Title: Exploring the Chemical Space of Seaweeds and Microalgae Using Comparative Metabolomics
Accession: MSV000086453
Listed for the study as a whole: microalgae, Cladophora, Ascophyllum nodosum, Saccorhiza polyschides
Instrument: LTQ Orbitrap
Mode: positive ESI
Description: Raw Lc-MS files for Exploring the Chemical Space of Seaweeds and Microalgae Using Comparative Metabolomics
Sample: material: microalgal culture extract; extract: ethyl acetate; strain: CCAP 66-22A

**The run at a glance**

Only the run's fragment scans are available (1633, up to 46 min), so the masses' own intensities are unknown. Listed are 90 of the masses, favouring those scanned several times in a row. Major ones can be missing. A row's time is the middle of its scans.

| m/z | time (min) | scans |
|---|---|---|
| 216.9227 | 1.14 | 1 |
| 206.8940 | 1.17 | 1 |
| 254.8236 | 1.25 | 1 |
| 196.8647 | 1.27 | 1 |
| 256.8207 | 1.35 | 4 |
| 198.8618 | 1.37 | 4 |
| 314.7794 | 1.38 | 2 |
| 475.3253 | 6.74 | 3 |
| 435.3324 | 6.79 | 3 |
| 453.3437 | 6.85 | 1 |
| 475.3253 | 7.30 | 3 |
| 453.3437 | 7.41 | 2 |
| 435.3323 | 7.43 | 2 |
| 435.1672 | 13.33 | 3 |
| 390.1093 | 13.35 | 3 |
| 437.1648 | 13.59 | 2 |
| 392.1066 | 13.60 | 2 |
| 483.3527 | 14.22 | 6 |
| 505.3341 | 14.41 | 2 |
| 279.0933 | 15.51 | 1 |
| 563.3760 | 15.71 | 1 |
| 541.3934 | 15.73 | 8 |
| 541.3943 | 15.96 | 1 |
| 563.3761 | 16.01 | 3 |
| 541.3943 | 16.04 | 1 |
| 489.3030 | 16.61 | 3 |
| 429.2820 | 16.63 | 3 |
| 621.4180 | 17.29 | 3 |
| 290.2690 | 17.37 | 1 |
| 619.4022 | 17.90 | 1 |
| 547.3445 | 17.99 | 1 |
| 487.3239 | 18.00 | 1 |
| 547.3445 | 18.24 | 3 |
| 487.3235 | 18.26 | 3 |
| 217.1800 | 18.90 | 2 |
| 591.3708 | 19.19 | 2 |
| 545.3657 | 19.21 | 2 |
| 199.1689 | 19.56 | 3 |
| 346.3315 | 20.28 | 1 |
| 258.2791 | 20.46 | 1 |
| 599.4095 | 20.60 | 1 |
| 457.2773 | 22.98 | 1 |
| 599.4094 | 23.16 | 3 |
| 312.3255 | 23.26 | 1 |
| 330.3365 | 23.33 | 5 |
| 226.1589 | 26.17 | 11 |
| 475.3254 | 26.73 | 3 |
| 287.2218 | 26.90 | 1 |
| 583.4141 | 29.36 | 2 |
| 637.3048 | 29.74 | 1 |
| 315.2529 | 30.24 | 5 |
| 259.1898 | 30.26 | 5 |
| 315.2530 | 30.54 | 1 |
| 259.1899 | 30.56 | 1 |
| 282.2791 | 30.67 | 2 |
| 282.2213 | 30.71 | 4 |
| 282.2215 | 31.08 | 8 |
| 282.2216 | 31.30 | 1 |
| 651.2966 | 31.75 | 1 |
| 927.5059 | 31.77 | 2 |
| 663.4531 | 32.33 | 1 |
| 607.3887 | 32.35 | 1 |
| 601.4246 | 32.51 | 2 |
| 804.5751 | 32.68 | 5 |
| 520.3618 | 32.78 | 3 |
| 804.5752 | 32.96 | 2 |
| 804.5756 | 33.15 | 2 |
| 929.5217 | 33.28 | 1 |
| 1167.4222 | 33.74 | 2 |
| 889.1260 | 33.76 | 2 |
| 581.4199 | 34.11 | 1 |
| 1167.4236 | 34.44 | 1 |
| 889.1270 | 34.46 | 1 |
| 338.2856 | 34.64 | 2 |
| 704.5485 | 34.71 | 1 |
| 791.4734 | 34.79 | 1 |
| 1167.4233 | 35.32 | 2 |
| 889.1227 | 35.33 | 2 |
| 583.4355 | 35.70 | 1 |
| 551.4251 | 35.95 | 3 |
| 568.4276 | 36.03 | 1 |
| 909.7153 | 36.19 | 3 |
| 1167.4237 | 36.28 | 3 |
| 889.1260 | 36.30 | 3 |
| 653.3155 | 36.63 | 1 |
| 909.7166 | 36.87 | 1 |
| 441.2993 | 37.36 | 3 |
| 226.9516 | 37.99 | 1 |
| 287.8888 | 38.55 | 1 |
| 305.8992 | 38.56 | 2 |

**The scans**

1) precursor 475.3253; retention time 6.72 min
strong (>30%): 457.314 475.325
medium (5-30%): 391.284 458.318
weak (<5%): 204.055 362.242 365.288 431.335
Ion C24H44N4NaO4+, likely [M+Na]+ of C24H44N4O4; structure open.
Possible structures for C24H44N4O4 [M+Na]+ (probability):
- 25% O=C1CCCCCNC(=O)CCCCCNC(=O)CCCCCNC(=O)CCCCCN1
- 16% CC(C)CC1NC(=O)C(CC(C)C)NC(=O)C(CC(C)C)NC(=O)C(CC(C)C)NC1=O
- 4% O=C1CCCCC(=O)NCCCCCCNC(=O)CCCCC(=O)NCCCCCCN1
- 55% something else
Peak assignments:
- 362.242 = C18H33N3NaO3+ (C6H11NO lost)
- 365.288 = C18H38N4NaO2+ (C6H6O2 lost)
- 431.335 = C23H44N4NaO2+ (CO2 lost)
- 457.314 = C24H42N4NaO3+ (H2O lost)
- 475.325 = C24H44N4NaO4+ precursor

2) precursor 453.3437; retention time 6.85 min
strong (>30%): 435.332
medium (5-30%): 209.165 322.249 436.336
Tentatively O=C1CCCCCNC(=O)CCCCCNC(=O)CCCCCNC(=O)CCCCCN1 (C24H44N4O4, [M+H]+). Likely class: Lactams.
Possible structures for C24H44N4O4 [M+H]+ (probability):
- 65% O=C1CCCCCNC(=O)CCCCCNC(=O)CCCCCNC(=O)CCCCCN1
- 35% something else
Peak assignments:
- 209.165 = C12H21N2O+
- 322.249 = C18H32N3O2+ (C6H13NO2 lost)
- 435.332 = C24H43N4O3+ (H2O lost)

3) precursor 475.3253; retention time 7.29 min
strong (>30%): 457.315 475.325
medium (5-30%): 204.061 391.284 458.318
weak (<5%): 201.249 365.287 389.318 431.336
Ion C24H44N4NaO4+, likely [M+Na]+ of C24H44N4O4; structure open.
Possible structures for C24H44N4O4 [M+Na]+ (probability):
- 25% O=C1CCCCCNC(=O)CCCCCNC(=O)CCCCCNC(=O)CCCCCN1
- 16% CC(C)CC1NC(=O)C(CC(C)C)NC(=O)C(CC(C)C)NC(=O)C(CC(C)C)NC1=O
- 4% O=C1CCCCC(=O)NCCCCCCNC(=O)CCCCC(=O)NCCCCCCN1
- 55% something else
Peak assignments:
- 431.336 = C23H44N4NaO2+ (CO2 lost)
- 457.315 = C24H42N4NaO3+ (H2O lost)
- 475.325 = C24H44N4NaO4+ precursor

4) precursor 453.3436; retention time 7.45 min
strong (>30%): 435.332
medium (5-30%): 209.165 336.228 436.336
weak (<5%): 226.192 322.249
Tentatively O=C1CCCCC(=O)NCCCCCCNC(=O)CCCCC(=O)NCCCCCCN1 (C24H44N4O4, [M+H]+). Likely class: Lactams.
Possible structures for C24H44N4O4 [M+H]+ (probability):
- 65% O=C1CCCCC(=O)NCCCCCCNC(=O)CCCCC(=O)NCCCCCCN1
- 8% O=C1CCCCCNC(=O)CCCCCNC(=O)CCCCCNC(=O)CCCCCN1
- 27% something else
Peak assignments:
- 209.165 = C12H21N2O+
- 226.192 = C12H24N3O+
- 322.249 = C18H32N3O2+ (C6H13NO2 lost)
- 336.228 = C18H30N3O3+ (C6H15NO lost)
- 435.332 = C24H43N4O3+ (H2O lost)

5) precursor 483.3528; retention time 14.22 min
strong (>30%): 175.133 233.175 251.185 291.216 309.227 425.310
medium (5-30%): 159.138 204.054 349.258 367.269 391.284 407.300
Tentatively PPG (8), CC(O)COC(C)COC(C)COC(C)COC(C)COC(C)COC(C)COC(C)CO (C24H50O9, [M+H]+). Likely class: Organooxygen compounds.
Possible structures for C24H50O9 [M+H]+ (probability):
- 65% PPG (8), CC(O)COC(C)COC(C)COC(C)COC(C)COC(C)COC(C)COC(C)CO
- 6% OCCCOCCCOCCCOCCCOCCCOCCCOCCCOCCCO
- 29% something else
Peak assignments:
- 159.138 = C9H19O2+
- 175.133 = C9H19O3+
- 233.175 = C12H25O4+
- 251.185 = C12H27O5+
- 291.216 = C15H31O5+ (C9H20O4 lost)
- 309.227 = C15H33O6+ (C9H18O3 lost)
- 349.258 = C18H37O6+ (C6H14O3 lost)
- 367.269 = C18H39O7+ (C6H12O2 lost)
- 407.300 = C21H43O7+ (C3H8O2 lost)
- 425.310 = C21H45O8+ (C3H6O lost)

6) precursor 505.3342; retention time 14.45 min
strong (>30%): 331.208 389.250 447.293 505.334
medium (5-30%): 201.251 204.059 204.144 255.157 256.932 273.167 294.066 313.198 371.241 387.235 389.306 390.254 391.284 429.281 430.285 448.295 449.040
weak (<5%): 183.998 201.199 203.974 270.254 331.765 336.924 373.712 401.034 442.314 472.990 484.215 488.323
Tentatively PPG (8), CC(O)COC(C)COC(C)COC(C)COC(C)COC(C)COC(C)COC(C)CO (C24H50O9, [M+Na]+). Another ion of the same compound would help confirm this.
Peak assignments:
- 255.157 = C12H24NaO4+
- 273.167 = C12H26NaO5+
- 313.198 = C15H30NaO5+ (C9H20O4 lost)
- 331.208 = C15H32NaO6+ (C9H18O3 lost)
- 371.241 = C18H36NaO6+ (C6H14O3 lost)
- 387.235 = C18H36NaO7+ (C6H14O2 lost)
- 389.250 = C18H38NaO7+ (C6H12O2 lost)
- 429.281 = C21H42NaO7+ (C3H8O2 lost)
- 447.293 = C21H44NaO8+ (C3H6O lost)
- 505.334 = C24H50NaO9+ precursor

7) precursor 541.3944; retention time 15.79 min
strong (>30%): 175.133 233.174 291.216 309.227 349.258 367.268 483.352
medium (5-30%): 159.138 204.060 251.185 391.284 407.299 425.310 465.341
Likely PPG (9), CC(O)COC(C)COC(C)COC(C)COC(C)COC(C)COC(C)COC(C)COC(C)CO (C27H56O10, [M+H]+).
Possible structures for C27H56O10 [M+H]+ (probability):
- 74% PPG (9), CC(O)COC(C)COC(C)COC(C)COC(C)COC(C)COC(C)COC(C)COC(C)CO
- 26% something else
Peak assignments:
- 159.138 = C9H19O2+
- 175.133 = C9H19O3+
- 233.174 = C12H25O4+
- 251.185 = C12H27O5+
- 291.216 = C15H31O5+
- 309.227 = C15H33O6+
- 349.258 = C18H37O6+ (C9H20O4 lost)
- 367.268 = C18H39O7+ (C9H18O3 lost)
- 407.299 = C21H43O7+ (C6H14O3 lost)
- 425.310 = C21H45O8+ (C6H12O2 lost)
- 465.341 = C24H49O8+ (C3H8O2 lost)
- 483.352 = C24H51O9+ (C3H6O lost)

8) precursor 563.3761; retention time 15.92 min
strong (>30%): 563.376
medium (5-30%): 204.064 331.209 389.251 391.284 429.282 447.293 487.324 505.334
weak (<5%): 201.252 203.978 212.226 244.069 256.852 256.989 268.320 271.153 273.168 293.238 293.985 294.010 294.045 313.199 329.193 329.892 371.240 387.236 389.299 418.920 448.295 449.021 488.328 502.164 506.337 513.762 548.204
Tentatively PPG (9), CC(O)COC(C)COC(C)COC(C)COC(C)COC(C)COC(C)COC(C)COC(C)CO or a related isomer (C27H56O10, [M+Na]+).
Possible structures for C27H56O10 [M+Na]+ (probability):
- 46% PPG (9), CC(O)COC(C)COC(C)COC(C)COC(C)COC(C)COC(C)COC(C)COC(C)CO
- 54% something else
Peak assignments:
- 273.168 = C12H26NaO5+
- 313.199 = C15H30NaO5+
- 329.193 = C15H30NaO6+
- 331.209 = C15H32NaO6+
- 371.240 = C18H36NaO6+ (C9H20O4 lost)
- 387.236 = C18H36NaO7+ (C9H20O3 lost)
- 389.251 = C18H38NaO7+ (C9H18O3 lost)
- 391.284 = C24H39O4+
- 429.282 = C21H42NaO7+ (C6H14O3 lost)
- 447.293 = C21H44NaO8+ (C6H12O2 lost)
- 487.324 = C24H48NaO8+ (C3H8O2 lost)
- 505.334 = C24H50NaO9+ (C3H6O lost)
- 563.376 = C27H56NaO10+ precursor

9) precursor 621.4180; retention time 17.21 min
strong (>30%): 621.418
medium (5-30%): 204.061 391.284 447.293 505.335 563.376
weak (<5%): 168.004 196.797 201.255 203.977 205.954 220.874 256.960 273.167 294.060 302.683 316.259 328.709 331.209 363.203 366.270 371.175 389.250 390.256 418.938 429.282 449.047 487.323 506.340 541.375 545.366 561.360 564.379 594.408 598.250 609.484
Likely PPG (10), CC(O)COC(C)COC(C)COC(C)COC(C)COC(C)COC(C)COC(C)COC(C)COC(C)CO (C30H62O11, [M+Na]+).
Possible structures for C30H62O11 [M+Na]+ (probability):
- 72% PPG (10), CC(O)COC(C)COC(C)COC(C)COC(C)COC(C)COC(C)COC(C)COC(C)COC(C)CO
- 5% CC(O)COC(C)COC(C)COC(C)COC(C)COCC(C)OCC(C)OCC(C)OCC(C)OCC(C)O
- 23% something else
Peak assignments:
- 273.167 = C12H26NaO5+
- 331.209 = C15H32NaO6+
- 389.250 = C18H38NaO7+
- 429.282 = C21H42NaO7+ (C9H20O4 lost)
- 447.293 = C21H44NaO8+ (C9H18O3 lost)
- 487.323 = C24H48NaO8+ (C6H14O3 lost)
- 505.335 = C24H50NaO9+ (C6H12O2 lost)
- 545.366 = C27H54NaO9+ (C3H8O2 lost)
- 561.360 = C27H54NaO10+ (C3H8O lost)
- 563.376 = C27H56NaO10+ (C3H6O lost)
- 621.418 = C30H62NaO11+ precursor

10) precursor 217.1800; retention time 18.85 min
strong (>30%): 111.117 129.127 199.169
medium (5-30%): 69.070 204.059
Ion C12H25O3+, likely [M+H]+ of C12H24O3; structure open.
Possible structures for C12H24O3 [M+H]+ (probability):
- 10% CC(C)C(=O)OCC(C)(C)C(O)C(C)C
- 3% 3-hydroxy-2,4,4-trimethylpentyl 2-methylpropanoate, CC(C)C(=O)OCC(C)C(O)C(C)(C)C
- 87% something else
Peak assignments:
- 69.070 = C5H9+ (C7H16O3 lost)
- 111.117 = C8H15+ (C4H10O3 lost)
- 129.127 = C8H17O+ (C4H8O2 lost)
- 199.169 = C12H23O2+ (H2O lost)

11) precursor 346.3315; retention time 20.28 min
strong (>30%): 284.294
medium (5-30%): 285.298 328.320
Tentatively 2-[2-(2-hydroxyethoxy)ethyl-tetradecylamino]ethanol, CCCCCCCCCCCCCCN(CCO)CCOCCO or a related isomer (C20H43NO3, [M+H]+). Likely class: Organonitrogen compounds.
Peak assignments:
- 284.294 = C18H38NO+ (C2H6O2 lost)
- 328.320 = C20H42NO2+ (H2O lost)

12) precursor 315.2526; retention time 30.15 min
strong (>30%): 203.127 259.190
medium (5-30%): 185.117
Likely Dibutyl sebacate, CCCCOC(=O)CCCCCCCCC(=O)OCCCC (C18H34O4, [M+H]+). Likely class: Fatty Acyls.
Possible structures for C18H34O4 [M+H]+ (probability):
- 87% Dibutyl sebacate, CCCCOC(=O)CCCCCCCCC(=O)OCCCC
- 13% something else
Peak assignments:
- 185.117 = C10H17O3+ (C8H18O lost)
- 203.127 = C10H19O4+ (C8H16 lost)
- 259.190 = C14H27O4+ (*OC(=O)CCCCCCCCC(=O)OCCCC)

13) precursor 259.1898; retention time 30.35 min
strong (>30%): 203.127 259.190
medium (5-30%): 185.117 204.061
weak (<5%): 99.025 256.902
Ion C14H27O4+, likely [M+H]+ of C14H26O4; structure open. A better scan would help confirm this.
Possible structures for C14H26O4 [M+H]+ (probability):
- 8% dibutyladipate, CCCCOC(=O)CCCCC(=O)OCCCC
- 4% Diisobutyl adipate, CC(C)COC(=O)CCCCC(=O)OCC(C)C
- 3% 10-butoxy-10-oxodecanoic acid, CCCCOC(=O)CCCCCCCCC(=O)O (in silico)
- 85% something else
Peak assignments:
- 185.117 = C10H17O3+ (C4H10O lost)
- 203.127 = C10H19O4+ (C4H8 lost)
- 259.190 = C14H27O4+ precursor

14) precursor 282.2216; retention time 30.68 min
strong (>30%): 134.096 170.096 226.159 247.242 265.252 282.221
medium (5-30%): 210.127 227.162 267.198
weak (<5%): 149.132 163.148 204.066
Ion C20H28N+, likely [M+H]+ of C20H27N; structure open. Likely class: Benzene and substituted derivatives.
Peak assignments:
- 134.096 = C9H12N+ (C11H16 lost)
- 149.132 = C11H17+ (C9H11N lost)
- 163.148 = C12H19+ (C8H9N lost)
- 170.096 = C12H12N+ (C8H16 lost)
- 210.127 = C15H16N+ (C5H12 lost)
- 226.159 = C16H20N+ (C4H8 lost)
- 282.221 = C20H28N+ precursor

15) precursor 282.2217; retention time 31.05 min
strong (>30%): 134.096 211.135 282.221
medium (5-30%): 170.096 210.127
Ion C20H28N+, likely [M+H]+ of C20H27N; structure open. Likely class: Benzene and substituted derivatives.
Possible structures for C20H27N [M+H]+ (probability):
- 32% N-phenyl-4-(2,4,4-trimethylpentan-2-yl)aniline, CC(C)(C)CC(C)(C)c1ccc(Nc2ccccc2)cc1
- 4% DBDPA, CC(C)(C)c1ccc(Nc2ccc(C(C)(C)C)cc2)cc1
- 64% something else
Peak assignments:
- 134.096 = C9H12N+ (C11H16 lost)
- 170.096 = C12H12N+ (C8H16 lost)
- 210.127 = C15H16N+ (C5H12 lost)
- 211.135 = C15H17N+•
- 282.221 = C20H28N+ precursor

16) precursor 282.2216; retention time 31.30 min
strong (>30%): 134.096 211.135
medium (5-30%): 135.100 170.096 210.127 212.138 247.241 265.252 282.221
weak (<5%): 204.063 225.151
Tentatively N-phenyl-4-(2,4,4-trimethylpentan-2-yl)aniline, CC(C)(C)CC(C)(C)c1ccc(Nc2ccccc2)cc1 (C20H27N, [M+H]+). Likely class: Benzene and substituted derivatives.
Possible structures for C20H27N [M+H]+ (probability):
- 54% N-phenyl-4-(2,4,4-trimethylpentan-2-yl)aniline, CC(C)(C)CC(C)(C)c1ccc(Nc2ccccc2)cc1
- 10% DBDPA, CC(C)(C)c1ccc(Nc2ccc(C(C)(C)C)cc2)cc1
- 6% 4-(2-methylheptan-2-yl)-N-phenylaniline, CCCCCC(C)(C)c1ccc(Nc2ccccc2)cc1
- 30% something else
Peak assignments:
- 134.096 = C9H12N+ (C11H16 lost)
- 170.096 = C12H12N+ (C8H16 lost)
- 210.127 = C15H16N+ (C5H12 lost)
- 211.135 = C15H17N+•
- 282.221 = C20H28N+ precursor

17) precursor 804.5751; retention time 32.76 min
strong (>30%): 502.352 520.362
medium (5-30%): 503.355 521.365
Ion C50H78NO7+, likely [M+H]+ of C50H77NO7; structure open.
Peak assignments:
- 502.352 = C30H48NO5+
- 520.362 = C30H50NO6+

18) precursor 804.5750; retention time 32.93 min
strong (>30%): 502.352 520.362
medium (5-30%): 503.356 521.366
Ion C50H78NO7+, likely [M+H]+ of C50H77NO7; structure open.
Peak assignments:
- 502.352 = C30H48NO5+
- 520.362 = C30H50NO6+

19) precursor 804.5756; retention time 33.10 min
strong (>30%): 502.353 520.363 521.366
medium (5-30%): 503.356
Ion C50H78NO7+, likely [M+H]+ of C50H77NO7; structure open.
Peak assignments:
- 502.353 = C30H48NO5+
- 520.363 = C30H50NO6+

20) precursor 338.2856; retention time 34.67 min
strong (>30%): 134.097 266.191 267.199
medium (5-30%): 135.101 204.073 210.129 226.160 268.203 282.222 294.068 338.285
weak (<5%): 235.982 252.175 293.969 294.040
Likely CC(C)(C)CC(C)(C)c1ccc(Nc2ccc(C(C)(C)C)cc2)cc1 (C24H35N, [M+H]+). Likely class: Benzene and substituted derivatives.
Possible structures for C24H35N [M+H]+ (probability):
- 73% CC(C)(C)CC(C)(C)c1ccc(Nc2ccc(C(C)(C)C)cc2)cc1
- 27% something else
Peak assignments:
- 134.097 = C9H12N+
- 226.160 = C16H20N+ (*c1ccc(Nc2ccc(C(C)(C)C)cc2)cc1)
- 252.175 = C18H22N+ (C6H14 lost)
- 266.191 = C19H24N+ (*C(C)(C)c1ccc(Nc2ccc(C(C)(C)C)cc2)cc1)
- 267.199 = C19H25N+•
- 282.222 = C20H28N+ (C4H8 lost)
- 338.285 = C24H36N+ precursor

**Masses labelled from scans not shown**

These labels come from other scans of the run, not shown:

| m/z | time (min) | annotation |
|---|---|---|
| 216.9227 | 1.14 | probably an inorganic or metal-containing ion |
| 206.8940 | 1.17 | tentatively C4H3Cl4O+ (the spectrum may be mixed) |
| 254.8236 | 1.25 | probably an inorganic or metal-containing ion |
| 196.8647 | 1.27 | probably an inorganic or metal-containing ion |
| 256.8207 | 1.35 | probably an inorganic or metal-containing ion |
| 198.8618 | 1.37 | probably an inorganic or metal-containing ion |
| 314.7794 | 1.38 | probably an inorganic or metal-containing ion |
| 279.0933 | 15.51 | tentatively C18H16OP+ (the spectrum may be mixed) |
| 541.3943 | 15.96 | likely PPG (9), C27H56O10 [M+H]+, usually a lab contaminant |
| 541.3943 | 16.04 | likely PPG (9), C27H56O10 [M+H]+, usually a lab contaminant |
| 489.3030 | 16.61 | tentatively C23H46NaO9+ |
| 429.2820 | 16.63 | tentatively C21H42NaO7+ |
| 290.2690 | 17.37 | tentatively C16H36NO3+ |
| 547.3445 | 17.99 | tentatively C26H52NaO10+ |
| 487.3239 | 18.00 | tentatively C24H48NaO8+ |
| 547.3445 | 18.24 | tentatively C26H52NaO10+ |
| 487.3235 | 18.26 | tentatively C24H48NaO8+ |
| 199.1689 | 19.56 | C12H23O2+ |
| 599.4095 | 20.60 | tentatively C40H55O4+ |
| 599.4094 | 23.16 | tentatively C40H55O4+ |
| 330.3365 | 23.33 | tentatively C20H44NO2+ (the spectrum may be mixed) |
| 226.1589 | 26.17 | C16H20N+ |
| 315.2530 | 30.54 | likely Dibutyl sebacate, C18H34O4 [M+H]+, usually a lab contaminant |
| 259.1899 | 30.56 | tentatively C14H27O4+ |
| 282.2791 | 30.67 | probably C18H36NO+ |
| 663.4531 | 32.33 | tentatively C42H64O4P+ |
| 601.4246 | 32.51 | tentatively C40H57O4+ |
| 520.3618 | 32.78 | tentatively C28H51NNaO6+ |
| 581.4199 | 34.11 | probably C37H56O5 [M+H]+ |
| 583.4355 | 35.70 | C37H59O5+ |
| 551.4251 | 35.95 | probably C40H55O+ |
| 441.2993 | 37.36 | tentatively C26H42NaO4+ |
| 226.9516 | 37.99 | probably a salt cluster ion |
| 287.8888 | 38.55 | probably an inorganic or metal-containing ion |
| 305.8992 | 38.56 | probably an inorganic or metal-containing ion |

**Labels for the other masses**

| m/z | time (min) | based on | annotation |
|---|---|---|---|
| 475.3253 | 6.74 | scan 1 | probably C24H44N4O4 [M+Na]+ |
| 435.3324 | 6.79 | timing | probably [M+H-H2O]+ of the molecule that gives 453.3437 (tentatively O=C1CCCCCNC(=O)CCCCCNC(=O)CCCCCNC(=O)CCCCCN1), usually a lab contaminant |
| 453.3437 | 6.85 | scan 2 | tentatively O=C1CCCCCNC(=O)CCCCCNC(=O)CCCCCNC(=O)CCCCCN1, C24H44N4O4 [M+H]+, usually a lab contaminant |
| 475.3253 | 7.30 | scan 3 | probably C24H44N4O4 [M+Na]+ |
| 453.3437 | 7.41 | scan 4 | tentatively O=C1CCCCC(=O)NCCCCCCNC(=O)CCCCC(=O)NCCCCCCN1, C24H44N4O4 [M+H]+, usually a lab contaminant |
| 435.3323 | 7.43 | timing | probably [M+H-H2O]+ of the molecule that gives 453.3437 (tentatively O=C1CCCCC(=O)NCCCCCCNC(=O)CCCCC(=O)NCCCCCCN1), usually a lab contaminant |
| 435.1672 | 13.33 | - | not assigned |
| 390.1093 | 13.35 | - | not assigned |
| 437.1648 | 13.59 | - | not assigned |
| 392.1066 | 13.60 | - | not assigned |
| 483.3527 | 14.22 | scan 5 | tentatively PPG (8), C24H50O9 [M+H]+, usually a lab contaminant |
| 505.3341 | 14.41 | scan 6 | tentatively PPG (8), C24H50O9 [M+Na]+, usually a lab contaminant |
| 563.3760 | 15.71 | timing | probably [M+Na]+ of the molecule that gives 541.3934 (likely PPG (9)), usually a lab contaminant |
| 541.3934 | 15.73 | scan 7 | likely PPG (9), C27H56O10 [M+H]+, usually a lab contaminant |
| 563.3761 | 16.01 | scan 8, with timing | probably [M+Na]+ of the molecule that gives 541.3943 (likely PPG (9)), usually a lab contaminant |
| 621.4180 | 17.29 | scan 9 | likely PPG (10), C30H62O11 [M+Na]+, usually a lab contaminant |
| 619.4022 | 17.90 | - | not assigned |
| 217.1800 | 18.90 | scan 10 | probably C12H24O3 [M+H]+ |
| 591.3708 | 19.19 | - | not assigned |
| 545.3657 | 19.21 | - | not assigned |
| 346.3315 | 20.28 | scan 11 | tentatively 2-[2-(2-hydroxyethoxy)ethyl-tetradecylamino]ethanol or an isomer, C20H43NO3 [M+H]+, usually a lab contaminant |
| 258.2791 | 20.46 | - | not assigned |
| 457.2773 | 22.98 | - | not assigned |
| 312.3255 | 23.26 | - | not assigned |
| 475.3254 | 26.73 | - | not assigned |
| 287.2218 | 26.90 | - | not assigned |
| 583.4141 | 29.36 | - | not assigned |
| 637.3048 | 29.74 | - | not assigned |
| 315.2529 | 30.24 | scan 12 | likely Dibutyl sebacate, C18H34O4 [M+H]+, usually a lab contaminant |
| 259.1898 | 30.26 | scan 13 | probably C14H26O4 [M+H]+ |
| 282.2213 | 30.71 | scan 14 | probably C20H27N [M+H]+ |
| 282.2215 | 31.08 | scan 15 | probably C20H27N [M+H]+ |
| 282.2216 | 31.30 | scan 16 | tentatively N-phenyl-4-(2,4,4-trimethylpentan-2-yl)aniline, C20H27N [M+H]+, usually a lab contaminant |
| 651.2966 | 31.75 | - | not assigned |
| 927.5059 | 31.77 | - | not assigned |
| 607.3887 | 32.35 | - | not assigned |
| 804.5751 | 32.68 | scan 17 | probably C50H77NO7 [M+H]+ |
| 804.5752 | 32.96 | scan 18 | probably C50H77NO7 [M+H]+ |
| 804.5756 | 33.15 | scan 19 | probably C50H77NO7 [M+H]+ |
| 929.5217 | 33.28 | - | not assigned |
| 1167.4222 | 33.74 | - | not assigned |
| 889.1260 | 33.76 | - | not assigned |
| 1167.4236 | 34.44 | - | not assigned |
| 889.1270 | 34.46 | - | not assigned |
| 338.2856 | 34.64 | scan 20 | likely CC(C)(C)CC(C)(C)c1ccc(Nc2ccc(C(C)(C)C)cc2)cc1, C24H35N [M+H]+, usually a lab contaminant |
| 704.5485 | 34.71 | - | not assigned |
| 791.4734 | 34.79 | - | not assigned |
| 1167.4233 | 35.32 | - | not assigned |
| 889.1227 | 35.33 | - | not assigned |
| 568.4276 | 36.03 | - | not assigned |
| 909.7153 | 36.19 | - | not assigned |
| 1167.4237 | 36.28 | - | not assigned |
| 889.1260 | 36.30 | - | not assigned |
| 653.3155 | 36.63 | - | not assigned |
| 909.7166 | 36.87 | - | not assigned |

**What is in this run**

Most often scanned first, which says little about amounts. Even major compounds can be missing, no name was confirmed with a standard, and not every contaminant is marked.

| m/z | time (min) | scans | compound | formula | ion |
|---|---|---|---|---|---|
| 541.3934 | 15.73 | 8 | likely PPG (9), usually a lab contaminant | C27H56O10 | [M+H]+ |
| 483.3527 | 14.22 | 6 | tentatively PPG (8), usually a lab contaminant | C24H50O9 | [M+H]+ |
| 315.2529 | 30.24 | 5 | likely Dibutyl sebacate, usually a lab contaminant | C18H34O4 | [M+H]+ |
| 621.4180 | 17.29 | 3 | likely PPG (10), usually a lab contaminant | C30H62O11 | [M+Na]+ |
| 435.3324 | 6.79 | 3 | tentatively O=C1CCCCCNC(=O)CCCCCNC(=O)CCCCCNC(=O)CCCCCN1, usually a lab contaminant | C24H44N4O4 | probably [M+H-H2O]+ |
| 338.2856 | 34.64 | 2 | likely CC(C)(C)CC(C)(C)c1ccc(Nc2ccc(C(C)(C)C)cc2)cc1, usually a lab contaminant | C24H35N | [M+H]+ |
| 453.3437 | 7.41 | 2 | tentatively O=C1CCCCC(=O)NCCCCCCNC(=O)CCCCC(=O)NCCCCCCN1, usually a lab contaminant | C24H44N4O4 | [M+H]+ |
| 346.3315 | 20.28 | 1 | tentatively 2-[2-(2-hydroxyethoxy)ethyl-tetradecylamino]ethanol or an isomer, usually a lab contaminant | C20H43NO3 | [M+H]+ |
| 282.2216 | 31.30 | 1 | tentatively N-phenyl-4-(2,4,4-trimethylpentan-2-yl)aniline, usually a lab contaminant | C20H27N | [M+H]+ |